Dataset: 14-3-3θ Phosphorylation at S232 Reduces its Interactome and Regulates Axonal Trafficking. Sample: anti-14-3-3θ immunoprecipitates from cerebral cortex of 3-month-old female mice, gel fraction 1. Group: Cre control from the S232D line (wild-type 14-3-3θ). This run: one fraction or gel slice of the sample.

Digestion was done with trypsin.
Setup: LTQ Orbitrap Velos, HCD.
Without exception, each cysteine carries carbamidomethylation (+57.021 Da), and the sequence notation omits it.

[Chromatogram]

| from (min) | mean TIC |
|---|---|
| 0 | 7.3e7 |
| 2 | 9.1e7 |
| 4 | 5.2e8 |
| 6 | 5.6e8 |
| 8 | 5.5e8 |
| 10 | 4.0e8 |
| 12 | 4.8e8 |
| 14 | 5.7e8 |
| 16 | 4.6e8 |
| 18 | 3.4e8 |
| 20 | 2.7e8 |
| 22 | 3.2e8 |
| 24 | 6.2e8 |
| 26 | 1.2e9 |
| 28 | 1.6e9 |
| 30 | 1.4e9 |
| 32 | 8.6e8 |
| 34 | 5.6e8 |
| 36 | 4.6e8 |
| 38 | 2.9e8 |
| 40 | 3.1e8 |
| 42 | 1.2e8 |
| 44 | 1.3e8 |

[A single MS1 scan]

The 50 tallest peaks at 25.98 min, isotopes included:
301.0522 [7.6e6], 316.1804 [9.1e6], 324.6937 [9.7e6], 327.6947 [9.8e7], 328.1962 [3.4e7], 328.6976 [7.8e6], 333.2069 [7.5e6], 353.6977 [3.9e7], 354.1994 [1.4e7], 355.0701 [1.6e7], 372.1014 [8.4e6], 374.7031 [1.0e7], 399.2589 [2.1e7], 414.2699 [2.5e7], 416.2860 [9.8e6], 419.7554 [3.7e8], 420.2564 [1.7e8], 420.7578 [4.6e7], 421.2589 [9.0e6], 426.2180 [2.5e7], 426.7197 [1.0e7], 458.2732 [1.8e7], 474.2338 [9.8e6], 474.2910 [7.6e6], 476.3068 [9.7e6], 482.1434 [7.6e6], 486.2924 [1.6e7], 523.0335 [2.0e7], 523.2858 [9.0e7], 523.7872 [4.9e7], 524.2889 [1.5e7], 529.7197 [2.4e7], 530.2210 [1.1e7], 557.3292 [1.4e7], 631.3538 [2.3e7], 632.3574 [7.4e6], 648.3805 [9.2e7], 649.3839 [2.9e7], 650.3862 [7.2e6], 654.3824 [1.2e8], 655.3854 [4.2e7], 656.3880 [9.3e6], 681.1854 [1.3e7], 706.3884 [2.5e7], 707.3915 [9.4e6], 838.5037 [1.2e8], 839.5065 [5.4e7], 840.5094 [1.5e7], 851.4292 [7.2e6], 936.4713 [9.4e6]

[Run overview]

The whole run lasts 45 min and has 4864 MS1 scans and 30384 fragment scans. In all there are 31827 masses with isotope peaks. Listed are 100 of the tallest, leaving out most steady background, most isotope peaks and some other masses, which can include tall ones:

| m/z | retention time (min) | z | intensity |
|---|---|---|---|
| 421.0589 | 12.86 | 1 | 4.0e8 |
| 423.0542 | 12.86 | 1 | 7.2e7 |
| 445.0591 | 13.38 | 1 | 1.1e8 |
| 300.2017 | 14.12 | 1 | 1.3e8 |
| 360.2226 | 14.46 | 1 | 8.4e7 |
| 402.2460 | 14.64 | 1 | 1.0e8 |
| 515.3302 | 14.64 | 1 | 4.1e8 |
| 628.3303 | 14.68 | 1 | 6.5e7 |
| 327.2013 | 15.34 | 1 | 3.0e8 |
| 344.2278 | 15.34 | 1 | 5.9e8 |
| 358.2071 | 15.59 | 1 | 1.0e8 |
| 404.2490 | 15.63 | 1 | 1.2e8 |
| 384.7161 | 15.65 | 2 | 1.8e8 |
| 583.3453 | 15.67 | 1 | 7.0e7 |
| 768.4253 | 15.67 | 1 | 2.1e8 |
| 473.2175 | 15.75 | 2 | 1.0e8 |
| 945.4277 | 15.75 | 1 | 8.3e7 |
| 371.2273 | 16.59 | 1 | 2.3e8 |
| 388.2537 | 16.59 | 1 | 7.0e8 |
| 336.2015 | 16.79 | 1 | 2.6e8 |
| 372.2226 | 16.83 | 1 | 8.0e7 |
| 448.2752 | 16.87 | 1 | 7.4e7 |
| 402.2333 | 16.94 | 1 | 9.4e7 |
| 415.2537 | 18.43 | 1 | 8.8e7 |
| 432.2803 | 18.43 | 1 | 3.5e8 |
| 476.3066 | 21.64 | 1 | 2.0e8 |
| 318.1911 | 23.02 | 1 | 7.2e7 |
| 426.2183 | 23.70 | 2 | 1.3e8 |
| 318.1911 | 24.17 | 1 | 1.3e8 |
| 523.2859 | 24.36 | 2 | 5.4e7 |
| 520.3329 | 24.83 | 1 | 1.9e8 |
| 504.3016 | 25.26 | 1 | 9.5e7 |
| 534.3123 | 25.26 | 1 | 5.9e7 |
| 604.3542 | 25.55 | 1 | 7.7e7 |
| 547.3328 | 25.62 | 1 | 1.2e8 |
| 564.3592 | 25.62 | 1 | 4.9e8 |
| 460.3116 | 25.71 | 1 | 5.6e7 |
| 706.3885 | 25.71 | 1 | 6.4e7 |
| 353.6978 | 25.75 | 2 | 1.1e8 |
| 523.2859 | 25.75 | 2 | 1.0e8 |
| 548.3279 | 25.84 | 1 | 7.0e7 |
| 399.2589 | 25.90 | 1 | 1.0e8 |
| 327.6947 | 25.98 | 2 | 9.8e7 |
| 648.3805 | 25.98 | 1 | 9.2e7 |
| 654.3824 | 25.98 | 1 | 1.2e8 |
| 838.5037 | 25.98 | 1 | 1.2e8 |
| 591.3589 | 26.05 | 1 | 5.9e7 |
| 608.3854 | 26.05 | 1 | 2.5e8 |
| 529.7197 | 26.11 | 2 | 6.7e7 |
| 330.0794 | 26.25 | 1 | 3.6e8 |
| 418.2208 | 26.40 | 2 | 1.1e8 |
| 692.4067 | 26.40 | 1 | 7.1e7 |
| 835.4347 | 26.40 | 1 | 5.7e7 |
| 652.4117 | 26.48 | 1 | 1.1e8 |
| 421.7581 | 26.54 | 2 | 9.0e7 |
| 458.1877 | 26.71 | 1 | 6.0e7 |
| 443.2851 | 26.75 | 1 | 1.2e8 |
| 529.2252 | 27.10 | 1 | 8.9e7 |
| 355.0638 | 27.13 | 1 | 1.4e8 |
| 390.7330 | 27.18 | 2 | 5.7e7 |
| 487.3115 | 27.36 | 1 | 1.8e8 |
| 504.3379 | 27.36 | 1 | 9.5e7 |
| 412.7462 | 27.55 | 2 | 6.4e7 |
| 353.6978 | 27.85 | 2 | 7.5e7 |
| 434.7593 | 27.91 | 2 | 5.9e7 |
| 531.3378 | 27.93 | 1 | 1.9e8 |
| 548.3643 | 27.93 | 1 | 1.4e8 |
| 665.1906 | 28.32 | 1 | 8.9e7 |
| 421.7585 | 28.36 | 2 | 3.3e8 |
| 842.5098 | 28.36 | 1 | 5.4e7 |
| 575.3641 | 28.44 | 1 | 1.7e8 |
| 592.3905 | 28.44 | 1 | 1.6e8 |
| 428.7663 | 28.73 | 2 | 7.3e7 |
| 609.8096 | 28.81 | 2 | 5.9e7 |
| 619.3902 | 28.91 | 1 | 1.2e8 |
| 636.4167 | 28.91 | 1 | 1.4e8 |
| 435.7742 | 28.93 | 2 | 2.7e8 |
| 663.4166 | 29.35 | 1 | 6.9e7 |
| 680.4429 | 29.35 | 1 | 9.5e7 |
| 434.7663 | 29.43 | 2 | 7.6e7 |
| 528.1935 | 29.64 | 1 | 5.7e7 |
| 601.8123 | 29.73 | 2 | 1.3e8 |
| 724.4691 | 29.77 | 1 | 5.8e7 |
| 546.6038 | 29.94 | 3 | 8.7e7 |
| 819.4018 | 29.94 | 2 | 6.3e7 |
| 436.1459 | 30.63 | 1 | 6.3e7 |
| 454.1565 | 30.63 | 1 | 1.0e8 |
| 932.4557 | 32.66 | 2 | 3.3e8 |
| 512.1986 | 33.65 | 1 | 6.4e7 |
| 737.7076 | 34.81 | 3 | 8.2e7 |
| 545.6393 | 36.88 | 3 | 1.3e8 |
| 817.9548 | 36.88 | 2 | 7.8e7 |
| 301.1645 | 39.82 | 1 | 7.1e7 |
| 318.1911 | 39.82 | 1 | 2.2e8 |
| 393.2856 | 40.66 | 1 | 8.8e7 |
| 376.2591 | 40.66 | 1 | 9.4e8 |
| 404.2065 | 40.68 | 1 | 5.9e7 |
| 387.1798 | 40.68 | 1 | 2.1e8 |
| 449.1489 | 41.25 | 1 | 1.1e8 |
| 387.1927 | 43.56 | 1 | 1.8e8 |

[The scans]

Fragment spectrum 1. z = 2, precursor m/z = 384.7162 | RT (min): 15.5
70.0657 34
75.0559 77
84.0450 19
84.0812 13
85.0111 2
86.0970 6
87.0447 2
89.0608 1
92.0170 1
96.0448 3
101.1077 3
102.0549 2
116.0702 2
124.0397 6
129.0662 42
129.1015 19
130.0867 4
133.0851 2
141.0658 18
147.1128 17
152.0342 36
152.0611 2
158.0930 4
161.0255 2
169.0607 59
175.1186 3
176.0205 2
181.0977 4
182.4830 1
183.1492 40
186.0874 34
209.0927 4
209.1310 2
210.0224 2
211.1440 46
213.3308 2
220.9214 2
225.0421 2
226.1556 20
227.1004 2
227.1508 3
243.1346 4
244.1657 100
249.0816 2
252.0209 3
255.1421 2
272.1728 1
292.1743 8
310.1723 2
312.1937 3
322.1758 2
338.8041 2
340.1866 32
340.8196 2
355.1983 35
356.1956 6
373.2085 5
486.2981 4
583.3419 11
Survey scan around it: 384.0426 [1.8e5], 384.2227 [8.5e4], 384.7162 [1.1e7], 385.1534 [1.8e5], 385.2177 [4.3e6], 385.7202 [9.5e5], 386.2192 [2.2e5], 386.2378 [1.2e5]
ID: GQPLEPK
Confidence in the match: confident
Assigned peaks:
| m/z | ion |
|---|---|
| 70.0657 | imm(P) |
| 84.0450 | imm(E-H2O) |
| 84.0812 | imm(K-NH3) |
| 86.0970 | imm(L/I) |
| 101.1077 | imm(K) |
| 102.0549 | imm(E) |
| 129.1015 | y1-H2O |
| 130.0867 | y1-NH3 |
| 147.1128 | y1 |
| 158.0930 | a2 |
| 169.0607 | b2-NH3 |
| 183.1492 | internal-PL-CO |
| 186.0874 | b2 |
| 209.0927 | internal-EP-H2O |
| 211.1440 | internal-PL |
| 226.1556 | y2-H2O |
| 227.1004 | internal-EP |
| 243.1346 | internal-LE |
| 244.1657 | y2 |
| 255.1421 | a3 |
| 292.1743 | y5^2+ |
| 322.1758 | internal-PLE-H2O |
| 340.1866 | internal-PLE |
| 355.1983 | y3-H2O |
| 373.2085 | y3 |
| 583.3419 | y5 |

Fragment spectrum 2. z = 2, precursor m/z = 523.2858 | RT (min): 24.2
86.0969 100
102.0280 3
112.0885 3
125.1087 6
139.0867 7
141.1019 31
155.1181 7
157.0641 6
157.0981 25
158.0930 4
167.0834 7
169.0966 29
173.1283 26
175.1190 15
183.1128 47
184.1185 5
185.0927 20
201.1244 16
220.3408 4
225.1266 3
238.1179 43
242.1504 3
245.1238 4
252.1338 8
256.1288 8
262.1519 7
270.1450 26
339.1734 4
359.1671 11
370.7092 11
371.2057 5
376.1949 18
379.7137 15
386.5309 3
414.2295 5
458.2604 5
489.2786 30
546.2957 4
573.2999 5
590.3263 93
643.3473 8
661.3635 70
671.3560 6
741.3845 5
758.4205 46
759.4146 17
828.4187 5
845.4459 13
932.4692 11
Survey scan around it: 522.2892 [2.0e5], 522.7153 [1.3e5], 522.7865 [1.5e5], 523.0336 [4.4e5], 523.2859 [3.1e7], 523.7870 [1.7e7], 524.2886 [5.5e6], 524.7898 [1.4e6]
ID: LSSPATLNSR
Confidence in the match: confident
Protein: Trypsin (P00761, Sus scrofa), a common contaminant
Assigned peaks:
| m/z | ion |
|---|---|
| 86.0969 | imm(L/I) |
| 112.0885 | imm(R-NH3) |
| 141.1019 | internal-PA-CO |
| 157.0981 | internal-SP-CO |
| 158.0930 | y1-NH3 |
| 167.0834 | internal-SP-H2O |
| 169.0966 | internal-PA |
| 173.1283 | a2 |
| 175.1190 | y1 |
| 183.1128 | b2-H2O |
| 184.1185 | b2-H2O 13C |
| 185.0927 | internal-SP |
| 201.1244 | b2 |
| 238.1179 | internal-SPA-H2O |
| 245.1238 | y2-NH3 |
| 256.1288 | internal-SPA |
| 262.1519 | y2 |
| 270.1450 | b3-H2O |
| 359.1671 | y3-NH3 |
| 370.7092 | y7-H2O^2+ |
| 376.1949 | y3 |
| 379.7137 | y7^2+ |
| 414.2295 | y8-H2O^2+ |
| 489.2786 | y4 |
| 573.2999 | y5-NH3 |
| 590.3263 | y5 |
| 643.3473 | y6-H2O |
| 661.3635 | y6 |
| 741.3845 | y7-NH3 |
| 758.4205 | y7 |
| 828.4187 | y8-NH3 |
| 845.4459 | y8 |
| 932.4692 | y9 |

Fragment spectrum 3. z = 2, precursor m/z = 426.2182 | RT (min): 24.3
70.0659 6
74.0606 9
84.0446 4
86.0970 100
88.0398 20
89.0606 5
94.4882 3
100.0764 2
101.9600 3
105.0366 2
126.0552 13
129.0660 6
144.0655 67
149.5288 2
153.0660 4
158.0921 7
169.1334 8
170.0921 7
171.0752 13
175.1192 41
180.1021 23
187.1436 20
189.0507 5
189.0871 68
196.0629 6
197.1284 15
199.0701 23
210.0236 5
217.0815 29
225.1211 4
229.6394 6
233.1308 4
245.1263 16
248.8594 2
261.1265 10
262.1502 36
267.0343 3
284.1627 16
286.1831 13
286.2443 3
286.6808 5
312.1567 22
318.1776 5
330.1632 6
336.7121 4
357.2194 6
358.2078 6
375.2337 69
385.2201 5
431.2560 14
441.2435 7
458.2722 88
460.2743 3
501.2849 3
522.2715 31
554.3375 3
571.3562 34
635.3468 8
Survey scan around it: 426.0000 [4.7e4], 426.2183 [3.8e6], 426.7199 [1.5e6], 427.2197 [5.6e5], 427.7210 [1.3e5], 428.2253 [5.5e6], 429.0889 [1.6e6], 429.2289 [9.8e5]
ID: DTLM[Oxidation]ISR
Confidence in the match: confident
Assigned peaks:
| m/z | ion |
|---|---|
| 74.0606 | imm(T) |
| 86.0970 | imm(L/I) |
| 88.0398 | a1 |
| 158.0921 | y1-NH3 |
| 175.1192 | y1 |
| 189.0871 | a2 |
| 199.0701 | b2-H2O |
| 217.0815 | b2 |
| 233.1308 | internal-LM[Oxidation]-CO |
| 245.1263 | y2-NH3 |
| 261.1265 | internal-LM[Oxidation] |
| 262.1502 | y2 |
| 286.1831 | y5-CH4SO^2+ |
| 312.1567 | b3-H2O |
| 318.1776 | y5^2+ |
| 330.1632 | b3 |
| 357.2194 | y3-H2O |
| 358.2078 | y3-NH3 |
| 375.2337 | y3 |
| 458.2722 | y4-CH4SO |
| 522.2715 | y4 |
| 571.3562 | y5-CH4SO |
| 635.3468 | y5 |

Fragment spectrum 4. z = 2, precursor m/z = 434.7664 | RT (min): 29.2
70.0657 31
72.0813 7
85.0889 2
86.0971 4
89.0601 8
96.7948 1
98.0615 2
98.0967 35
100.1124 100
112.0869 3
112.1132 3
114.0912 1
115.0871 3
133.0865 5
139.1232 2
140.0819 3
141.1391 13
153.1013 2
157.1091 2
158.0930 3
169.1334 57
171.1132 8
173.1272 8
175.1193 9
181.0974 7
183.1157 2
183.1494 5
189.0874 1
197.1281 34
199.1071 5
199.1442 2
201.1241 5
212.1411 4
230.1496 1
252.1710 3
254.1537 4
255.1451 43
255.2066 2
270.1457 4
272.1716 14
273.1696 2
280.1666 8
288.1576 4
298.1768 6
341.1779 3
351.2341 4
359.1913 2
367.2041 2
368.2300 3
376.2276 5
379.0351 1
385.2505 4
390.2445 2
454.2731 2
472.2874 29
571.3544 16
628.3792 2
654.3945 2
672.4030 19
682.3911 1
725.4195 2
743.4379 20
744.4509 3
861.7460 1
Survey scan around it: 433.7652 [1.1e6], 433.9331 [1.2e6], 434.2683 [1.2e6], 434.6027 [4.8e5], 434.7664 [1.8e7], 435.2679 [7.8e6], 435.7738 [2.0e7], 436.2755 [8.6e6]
ID: LSPVISPR
Confidence in the match: fairly confident
Protein: Phosphodiesterase (Pde4d, F6QFD1)
Assigned peaks:
| m/z | ion |
|---|---|
| 70.0657 | imm(P) |
| 72.0813 | imm(V) |
| 86.0971 | imm(L/I) |
| 112.0869 | imm(R-NH3) |
| 157.1091 | y1-H2O |
| 158.0930 | y1-NH3 |
| 173.1272 | a2 |
| 175.1193 | y1 |
| 183.1157 | b2-H2O |
| 201.1241 | b2 |
| 255.1451 | y2-NH3 |
| 272.1716 | y2 |
| 280.1666 | b3-H2O |
| 298.1768 | b3 |
| 454.2731 | y4-H2O |
| 472.2874 | y4 |
| 571.3544 | y5 |

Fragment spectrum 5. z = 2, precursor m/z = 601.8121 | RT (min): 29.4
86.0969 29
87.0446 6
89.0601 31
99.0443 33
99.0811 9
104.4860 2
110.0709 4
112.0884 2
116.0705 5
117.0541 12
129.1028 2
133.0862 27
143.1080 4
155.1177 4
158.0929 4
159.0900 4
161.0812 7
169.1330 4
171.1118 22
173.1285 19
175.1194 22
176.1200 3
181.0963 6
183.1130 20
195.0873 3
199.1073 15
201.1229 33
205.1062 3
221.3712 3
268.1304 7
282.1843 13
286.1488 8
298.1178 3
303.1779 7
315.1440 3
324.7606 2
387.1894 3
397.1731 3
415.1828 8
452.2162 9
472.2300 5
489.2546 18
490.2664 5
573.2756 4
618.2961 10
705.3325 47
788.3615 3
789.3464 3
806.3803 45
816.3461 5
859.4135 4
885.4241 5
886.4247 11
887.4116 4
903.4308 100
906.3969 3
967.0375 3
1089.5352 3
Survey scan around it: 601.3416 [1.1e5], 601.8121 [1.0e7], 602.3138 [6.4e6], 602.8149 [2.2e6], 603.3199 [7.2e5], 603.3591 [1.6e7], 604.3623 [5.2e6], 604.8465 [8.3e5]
ID: LSVPTSEWQR
Confidence in the match: confident
Assigned peaks:
| m/z | ion |
|---|---|
| 86.0969 | imm(L/I) |
| 112.0884 | imm(R-NH3) |
| 158.0929 | y1-NH3 |
| 159.0900 | imm(W) |
| 171.1118 | internal-PT-CO |
| 173.1285 | a2 |
| 175.1194 | y1 |
| 181.0963 | internal-PT-H2O |
| 183.1130 | b2-H2O |
| 199.1073 | internal-PT |
| 201.1229 | b2 |
| 282.1843 | b3-H2O |
| 286.1488 | y2-NH3 |
| 303.1779 | y2 |
| 315.1440 | internal-WQ |
| 415.1828 | internal-PTSE |
| 452.2162 | y7^2+ |
| 472.2300 | y3-NH3 |
| 489.2546 | y3 |
| 618.2961 | y4 |
| 705.3325 | y5 |
| 788.3615 | y6-H2O |
| 789.3464 | y6-NH3 |
| 806.3803 | y6 |
| 885.4241 | y7-H2O |
| 903.4308 | y7 |
| 1089.5352 | y9 |

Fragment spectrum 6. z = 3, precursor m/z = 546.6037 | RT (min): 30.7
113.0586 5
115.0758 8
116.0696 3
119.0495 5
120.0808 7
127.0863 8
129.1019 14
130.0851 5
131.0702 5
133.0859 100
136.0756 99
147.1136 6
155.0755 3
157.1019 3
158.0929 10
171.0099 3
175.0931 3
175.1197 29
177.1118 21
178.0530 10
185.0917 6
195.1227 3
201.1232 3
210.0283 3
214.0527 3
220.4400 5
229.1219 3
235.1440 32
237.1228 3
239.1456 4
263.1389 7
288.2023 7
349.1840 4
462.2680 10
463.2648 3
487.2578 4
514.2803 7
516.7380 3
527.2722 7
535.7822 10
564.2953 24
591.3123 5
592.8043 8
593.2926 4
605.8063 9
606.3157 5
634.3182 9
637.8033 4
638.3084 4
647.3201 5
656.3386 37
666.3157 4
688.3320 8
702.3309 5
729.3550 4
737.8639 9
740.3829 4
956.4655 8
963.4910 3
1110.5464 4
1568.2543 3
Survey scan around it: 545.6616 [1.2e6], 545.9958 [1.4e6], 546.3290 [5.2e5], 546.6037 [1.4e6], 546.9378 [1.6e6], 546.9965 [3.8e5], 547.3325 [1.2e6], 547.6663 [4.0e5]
ID: VYTM[Oxidation]GPPREELSSR
Confidence in the match: confident
Assigned peaks:
| m/z | ion |
|---|---|
| 136.0756 | imm(Y) |
| 158.0929 | y1-NH3 |
| 175.0931 | y3^2+ |
| 175.1197 | y1 |
| 201.1232 | internal-LS |
| 235.1440 | a2 |
| 263.1389 | b2 |
| 349.1840 | y3 |
| 462.2680 | y4 |
| 487.2578 | y8^2+ |
| 527.2722 | y9-NH3^2+ |
| 535.7822 | y9^2+ |
| 564.2953 | y10^2+ |
| 591.3123 | y5 |
| 637.8033 | y11^2+ |
| 638.3084 | y11^2+ 13C |
| 656.3386 | y12-CH4SO^2+ |
| 688.3320 | y12^2+ |
| 1110.5464 | y10-NH3 |

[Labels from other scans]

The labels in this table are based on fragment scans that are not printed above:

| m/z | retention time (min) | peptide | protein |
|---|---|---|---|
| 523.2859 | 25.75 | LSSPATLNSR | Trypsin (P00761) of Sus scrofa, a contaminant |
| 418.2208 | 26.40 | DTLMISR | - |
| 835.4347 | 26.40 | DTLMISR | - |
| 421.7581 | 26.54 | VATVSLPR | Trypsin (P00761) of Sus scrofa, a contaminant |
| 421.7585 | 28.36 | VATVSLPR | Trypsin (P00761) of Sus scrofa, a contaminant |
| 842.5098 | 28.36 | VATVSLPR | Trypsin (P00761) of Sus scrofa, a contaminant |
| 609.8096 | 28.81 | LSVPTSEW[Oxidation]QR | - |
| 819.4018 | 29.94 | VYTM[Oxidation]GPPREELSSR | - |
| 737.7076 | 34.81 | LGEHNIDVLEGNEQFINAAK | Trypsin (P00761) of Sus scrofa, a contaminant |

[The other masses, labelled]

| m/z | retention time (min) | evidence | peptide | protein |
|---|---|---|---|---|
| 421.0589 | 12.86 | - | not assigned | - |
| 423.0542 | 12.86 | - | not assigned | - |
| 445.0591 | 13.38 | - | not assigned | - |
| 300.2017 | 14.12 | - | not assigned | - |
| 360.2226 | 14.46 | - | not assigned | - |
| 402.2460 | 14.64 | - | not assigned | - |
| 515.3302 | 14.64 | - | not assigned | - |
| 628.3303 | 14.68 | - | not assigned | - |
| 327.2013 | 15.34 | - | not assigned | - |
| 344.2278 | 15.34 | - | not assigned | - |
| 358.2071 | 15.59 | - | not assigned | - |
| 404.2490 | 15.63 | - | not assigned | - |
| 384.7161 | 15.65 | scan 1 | GQPLEPK | - |
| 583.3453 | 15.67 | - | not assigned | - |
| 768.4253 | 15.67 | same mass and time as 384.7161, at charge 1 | GQPLEPK | - |
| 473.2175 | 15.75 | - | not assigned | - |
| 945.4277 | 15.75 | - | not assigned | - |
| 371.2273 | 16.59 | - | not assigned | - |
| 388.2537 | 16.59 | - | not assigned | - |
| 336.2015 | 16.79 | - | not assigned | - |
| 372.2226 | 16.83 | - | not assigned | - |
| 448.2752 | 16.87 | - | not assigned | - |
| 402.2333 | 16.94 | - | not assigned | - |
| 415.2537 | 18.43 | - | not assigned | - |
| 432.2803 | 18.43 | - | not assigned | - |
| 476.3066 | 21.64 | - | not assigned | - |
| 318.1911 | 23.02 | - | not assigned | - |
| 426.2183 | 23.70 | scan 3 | DTLM[Oxidation]ISR | - |
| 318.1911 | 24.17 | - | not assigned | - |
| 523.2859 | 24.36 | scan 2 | LSSPATLNSR | Trypsin (P00761) of Sus scrofa, a contaminant |
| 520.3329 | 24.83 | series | likely an ethoxylated polymer, in a series with steps of C2H4O | - |
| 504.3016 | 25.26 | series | likely an ethoxylated polymer, in a series with steps of C2H4O | - |
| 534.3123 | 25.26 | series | likely an ethoxylated polymer, in a series with steps of C2H4O | - |
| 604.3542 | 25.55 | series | likely an ethoxylated polymer, in a series with steps of C2H4O | - |
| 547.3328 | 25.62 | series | likely an ethoxylated polymer, in a series with steps of C2H4O | - |
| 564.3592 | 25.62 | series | likely an ethoxylated polymer, in a series with steps of C2H4O | - |
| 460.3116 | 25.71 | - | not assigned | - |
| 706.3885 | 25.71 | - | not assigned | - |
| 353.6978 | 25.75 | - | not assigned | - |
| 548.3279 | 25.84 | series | likely an ethoxylated polymer, in a series with steps of C2H4O | - |
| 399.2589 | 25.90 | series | likely an ethoxylated polymer, in a series with steps of C2H4O | - |
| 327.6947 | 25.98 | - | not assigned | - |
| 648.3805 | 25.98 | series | likely an ethoxylated polymer, in a series with steps of C2H4O | - |
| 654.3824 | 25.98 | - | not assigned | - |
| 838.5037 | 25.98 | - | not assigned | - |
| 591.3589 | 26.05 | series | likely an ethoxylated polymer, in a series with steps of C2H4O | - |
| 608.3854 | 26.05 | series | likely an ethoxylated polymer, in a series with steps of C2H4O | - |
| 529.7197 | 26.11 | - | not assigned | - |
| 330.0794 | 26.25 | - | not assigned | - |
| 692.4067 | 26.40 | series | likely an ethoxylated polymer, in a series with steps of C2H4O | - |
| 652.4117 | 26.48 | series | likely an ethoxylated polymer, in a series with steps of C2H4O | - |
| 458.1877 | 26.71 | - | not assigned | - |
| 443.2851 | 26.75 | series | likely an ethoxylated polymer, in a series with steps of C2H4O | - |
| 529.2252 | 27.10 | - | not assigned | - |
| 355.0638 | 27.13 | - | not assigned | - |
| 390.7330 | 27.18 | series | likely an ethoxylated polymer, in a series with steps of C2H4O | - |
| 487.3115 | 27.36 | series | likely an ethoxylated polymer, in a series with steps of C2H4O | - |
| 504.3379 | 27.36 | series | likely an ethoxylated polymer, in a series with steps of C2H4O | - |
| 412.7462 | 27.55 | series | likely an ethoxylated polymer, in a series with steps of C2H4O | - |
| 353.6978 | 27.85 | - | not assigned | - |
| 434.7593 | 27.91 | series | likely an ethoxylated polymer, in a series with steps of C2H4O | - |
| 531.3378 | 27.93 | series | likely an ethoxylated polymer, in a series with steps of C2H4O | - |
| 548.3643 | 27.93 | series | likely an ethoxylated polymer, in a series with steps of C2H4O | - |
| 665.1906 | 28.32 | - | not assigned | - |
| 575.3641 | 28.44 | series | likely an ethoxylated polymer, in a series with steps of C2H4O | - |
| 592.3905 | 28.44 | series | likely an ethoxylated polymer, in a series with steps of C2H4O | - |
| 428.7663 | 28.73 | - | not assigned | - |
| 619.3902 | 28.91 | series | likely an ethoxylated polymer, in a series with steps of C2H4O | - |
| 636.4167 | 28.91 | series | likely an ethoxylated polymer, in a series with steps of C2H4O | - |
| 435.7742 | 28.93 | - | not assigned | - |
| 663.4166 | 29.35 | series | likely an ethoxylated polymer, in a series with steps of C2H4O | - |
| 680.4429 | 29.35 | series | likely an ethoxylated polymer, in a series with steps of C2H4O | - |
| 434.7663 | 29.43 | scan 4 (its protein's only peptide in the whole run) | LSPVISPR | Pde4d (rests on one peptide) |
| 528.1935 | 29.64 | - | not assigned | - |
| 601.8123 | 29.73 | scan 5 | LSVPTSEWQR | - |
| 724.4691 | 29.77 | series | likely an ethoxylated polymer, in a series with steps of C2H4O | - |
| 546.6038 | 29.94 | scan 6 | VYTM[Oxidation]GPPREELSSR | - |
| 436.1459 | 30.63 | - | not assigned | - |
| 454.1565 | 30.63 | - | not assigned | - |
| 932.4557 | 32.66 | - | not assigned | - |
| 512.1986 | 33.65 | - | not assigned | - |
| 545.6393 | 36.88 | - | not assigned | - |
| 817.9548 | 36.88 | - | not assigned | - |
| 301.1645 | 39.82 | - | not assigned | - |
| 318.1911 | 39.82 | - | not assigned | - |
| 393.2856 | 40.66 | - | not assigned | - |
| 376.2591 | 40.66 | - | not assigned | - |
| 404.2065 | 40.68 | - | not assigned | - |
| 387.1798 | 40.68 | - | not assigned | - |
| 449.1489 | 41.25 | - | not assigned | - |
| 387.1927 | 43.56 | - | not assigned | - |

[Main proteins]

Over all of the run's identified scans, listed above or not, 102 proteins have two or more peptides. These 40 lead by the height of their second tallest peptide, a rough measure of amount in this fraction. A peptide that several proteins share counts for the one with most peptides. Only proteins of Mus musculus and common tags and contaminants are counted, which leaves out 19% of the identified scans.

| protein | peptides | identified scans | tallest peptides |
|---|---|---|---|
| Trypsin (P00761, Sus scrofa), a common contaminant | 20 | 147 | 3.3e8 1.0e8 8.2e7 |
| Keratin, type II cytoskeletal 1 (KRT1, P04264, Homo sapiens), a common contaminant | 37 | 131 | 1.8e7 9.7e6 8.6e6 |
| Keratin, type I cytoskeletal 10 (KRT10, P13645, Homo sapiens), a common contaminant | 24 | 86 | 9.6e7 9.4e6 5.3e6 |
| Keratin, type I cytoskeletal 9 (KRT9, P35527, Homo sapiens), a common contaminant | 18 | 64 | 6.8e6 6.8e6 6.8e6 |
| Leucine-rich glioma-inactivated protein 1 (Lgi1, Q9JIA1) | 13 | 48 | 6.4e6 5.0e6 4.1e6 |
| Calcium/calmodulin-dependent protein kinase type II subunit alpha (Camk2a, P11798) | 17 | 55 | 5.5e6 4.9e6 4.0e6 |
| Immunoglobulin heavy constant gamma 2B (Ighg2b, P01867) | 11 | 45 | 1.3e7 4.4e6 3.3e6 |
| SRC kinase signaling inhibitor 1 (Srcin1, Q9QWI6) | 48 | 132 | 7.2e6 4.0e6 2.8e6 |
| 14-3-3 protein theta (Ywhaq, P68254) | 7 | 26 | 4.8e6 4.0e6 3.2e6 |
| Disintegrin and metalloproteinase domain-containing protein 22 (Adam22, Q9R1V6) | 17 | 50 | 6.6e6 3.7e6 3.2e6 |
| Keratin, type II cytoskeletal 2 epidermal (KRT2, P35908, Homo sapiens), a common contaminant | 21 | 54 | 6.2e6 2.8e6 2.5e6 |
| Heat shock cognate 71 kDa protein (Hspa8, P63017) | 23 | 53 | 4.1e6 2.7e6 1.9e6 |
| Spectrin alpha chain, non-erythrocytic 1 (Sptan1, P16546) | 62 | 131 | 2.8e6 2.5e6 2.4e6 |
| Dihydropyrimidinase-related protein 2 (Dpysl2, O08553) | 16 | 35 | 2.6e6 2.5e6 1.9e6 |
| Sodium/potassium-transporting ATPase subunit alpha-3 (Atp1a3, Q6PIC6) | 21 | 59 | 3.7e6 2.3e6 2.2e6 |
| Myosin-10 (Myh10, Q61879) | 55 | 125 | 2.2e6 2.0e6 1.9e6 |
| Spectrin beta chain, non-erythrocytic 1 (Sptbn1, Q62261) | 46 | 76 | 2.0e7 1.7e6 1.5e6 |
| Kappa light chain C_region (Q65ZC0) | 2 | 2 | 2.1e6 1.7e6 |
| Neurofilament light polypeptide (Nefl, P08551) | 13 | 19 | 1.6e6 1.6e6 1.1e6 |
| Clathrin heavy chain 1 (Cltc, Q68FD5) | 20 | 36 | 1.6e6 1.5e6 1.0e6 |
| 14-3-3 protein zeta/delta (Ywhaz, P63101) | 4 | 8 | 2.2e6 1.5e6 1.1e6 |
| Spectrin beta chain (Sptbn2, Q68FG2) | 23 | 41 | 9.8e6 1.4e6 1.3e6 |
| Ras/Rap GTPase-activating protein SynGAP (Syngap1, F6SEU4) | 16 | 21 | 1.5e6 1.4e6 1.2e6 |
| Serine/threonine-protein kinase MARK1 (Mark1, Q8VHJ5) | 8 | 17 | 1.9e6 1.4e6 8.0e5 |
| Myelin proteolipid protein (Plp1, P60202) | 3 | 8 | 1.7e6 1.4e6 1.3e6 |
| Ubiquitin-ribosomal protein eS31 fusion protein (Rps27a, P62983) (or a close relative) | 4 | 7 | 2.4e6 1.4e6 7.9e5 |
| Potassium/sodium hyperpolarization-activated cyclic nucleotide-gated channel 2 (Hcn2, O88703) | 8 | 17 | 2.0e6 1.3e6 9.3e5 |
| Sodium/potassium-transporting ATPase subunit alpha-1 (Atp1a1, Q8VDN2) | 2 | 4 | 1.4e6 1.3e6 |
| Unconventional myosin-Va (Myo5a, Q99104) | 10 | 17 | 3.3e6 1.2e6 1.0e6 |
| Microtubule-associated protein 2 (Map2, P20357) | 2 | 3 | 1.4e6 1.2e6 |
| HECT-type E3 ubiquitin transferase (Herc1, E9PZP8) | 18 | 24 | 1.3e6 1.1e6 9.5e5 |
| Catenin beta-1 (Ctnnb1, Q02248) | 10 | 20 | 1.1e6 1.1e6 8.9e5 |
| Tubulin alpha-1A chain (Tuba1a, P68369) (or a close relative) | 4 | 10 | 1.4e6 1.1e6 8.4e5 |
| IQ motif and SEC7 domain-containing protein 1 (Iqsec1, Q8R0S2) | 3 | 4 | 1.1e6 1.1e6 5.2e5 |
| MAb 44B1 heavy chain (HC, A0A0E4B366) | 5 | 15 | 2.3e6 1.0e6 9.8e5 |
| Keratin, type II cytoskeletal 6A (KRT6A, P02538, Homo sapiens), a common contaminant | 8 | 10 | 1.2e6 1.0e6 8.8e5 |
| Alpha-actinin-1 (Actn1, Q7TPR4) | 6 | 12 | 1.1e6 9.6e5 6.2e5 |
| Plasma membrane calcium-transporting ATPase 2 (Atp2b2, Q9R0K7) | 7 | 11 | 1.7e6 9.4e5 7.2e5 |
| Ig gamma-1 chain C region, membrane-bound form (Ighg1, P01869) | 3 | 8 | 1.7e6 9.2e5 7.6e5 |
| Actin, cytoplasmic 2 (Actg1, P63260) (or a close relative) | 7 | 18 | 1.2e6 9.0e5 8.7e5 |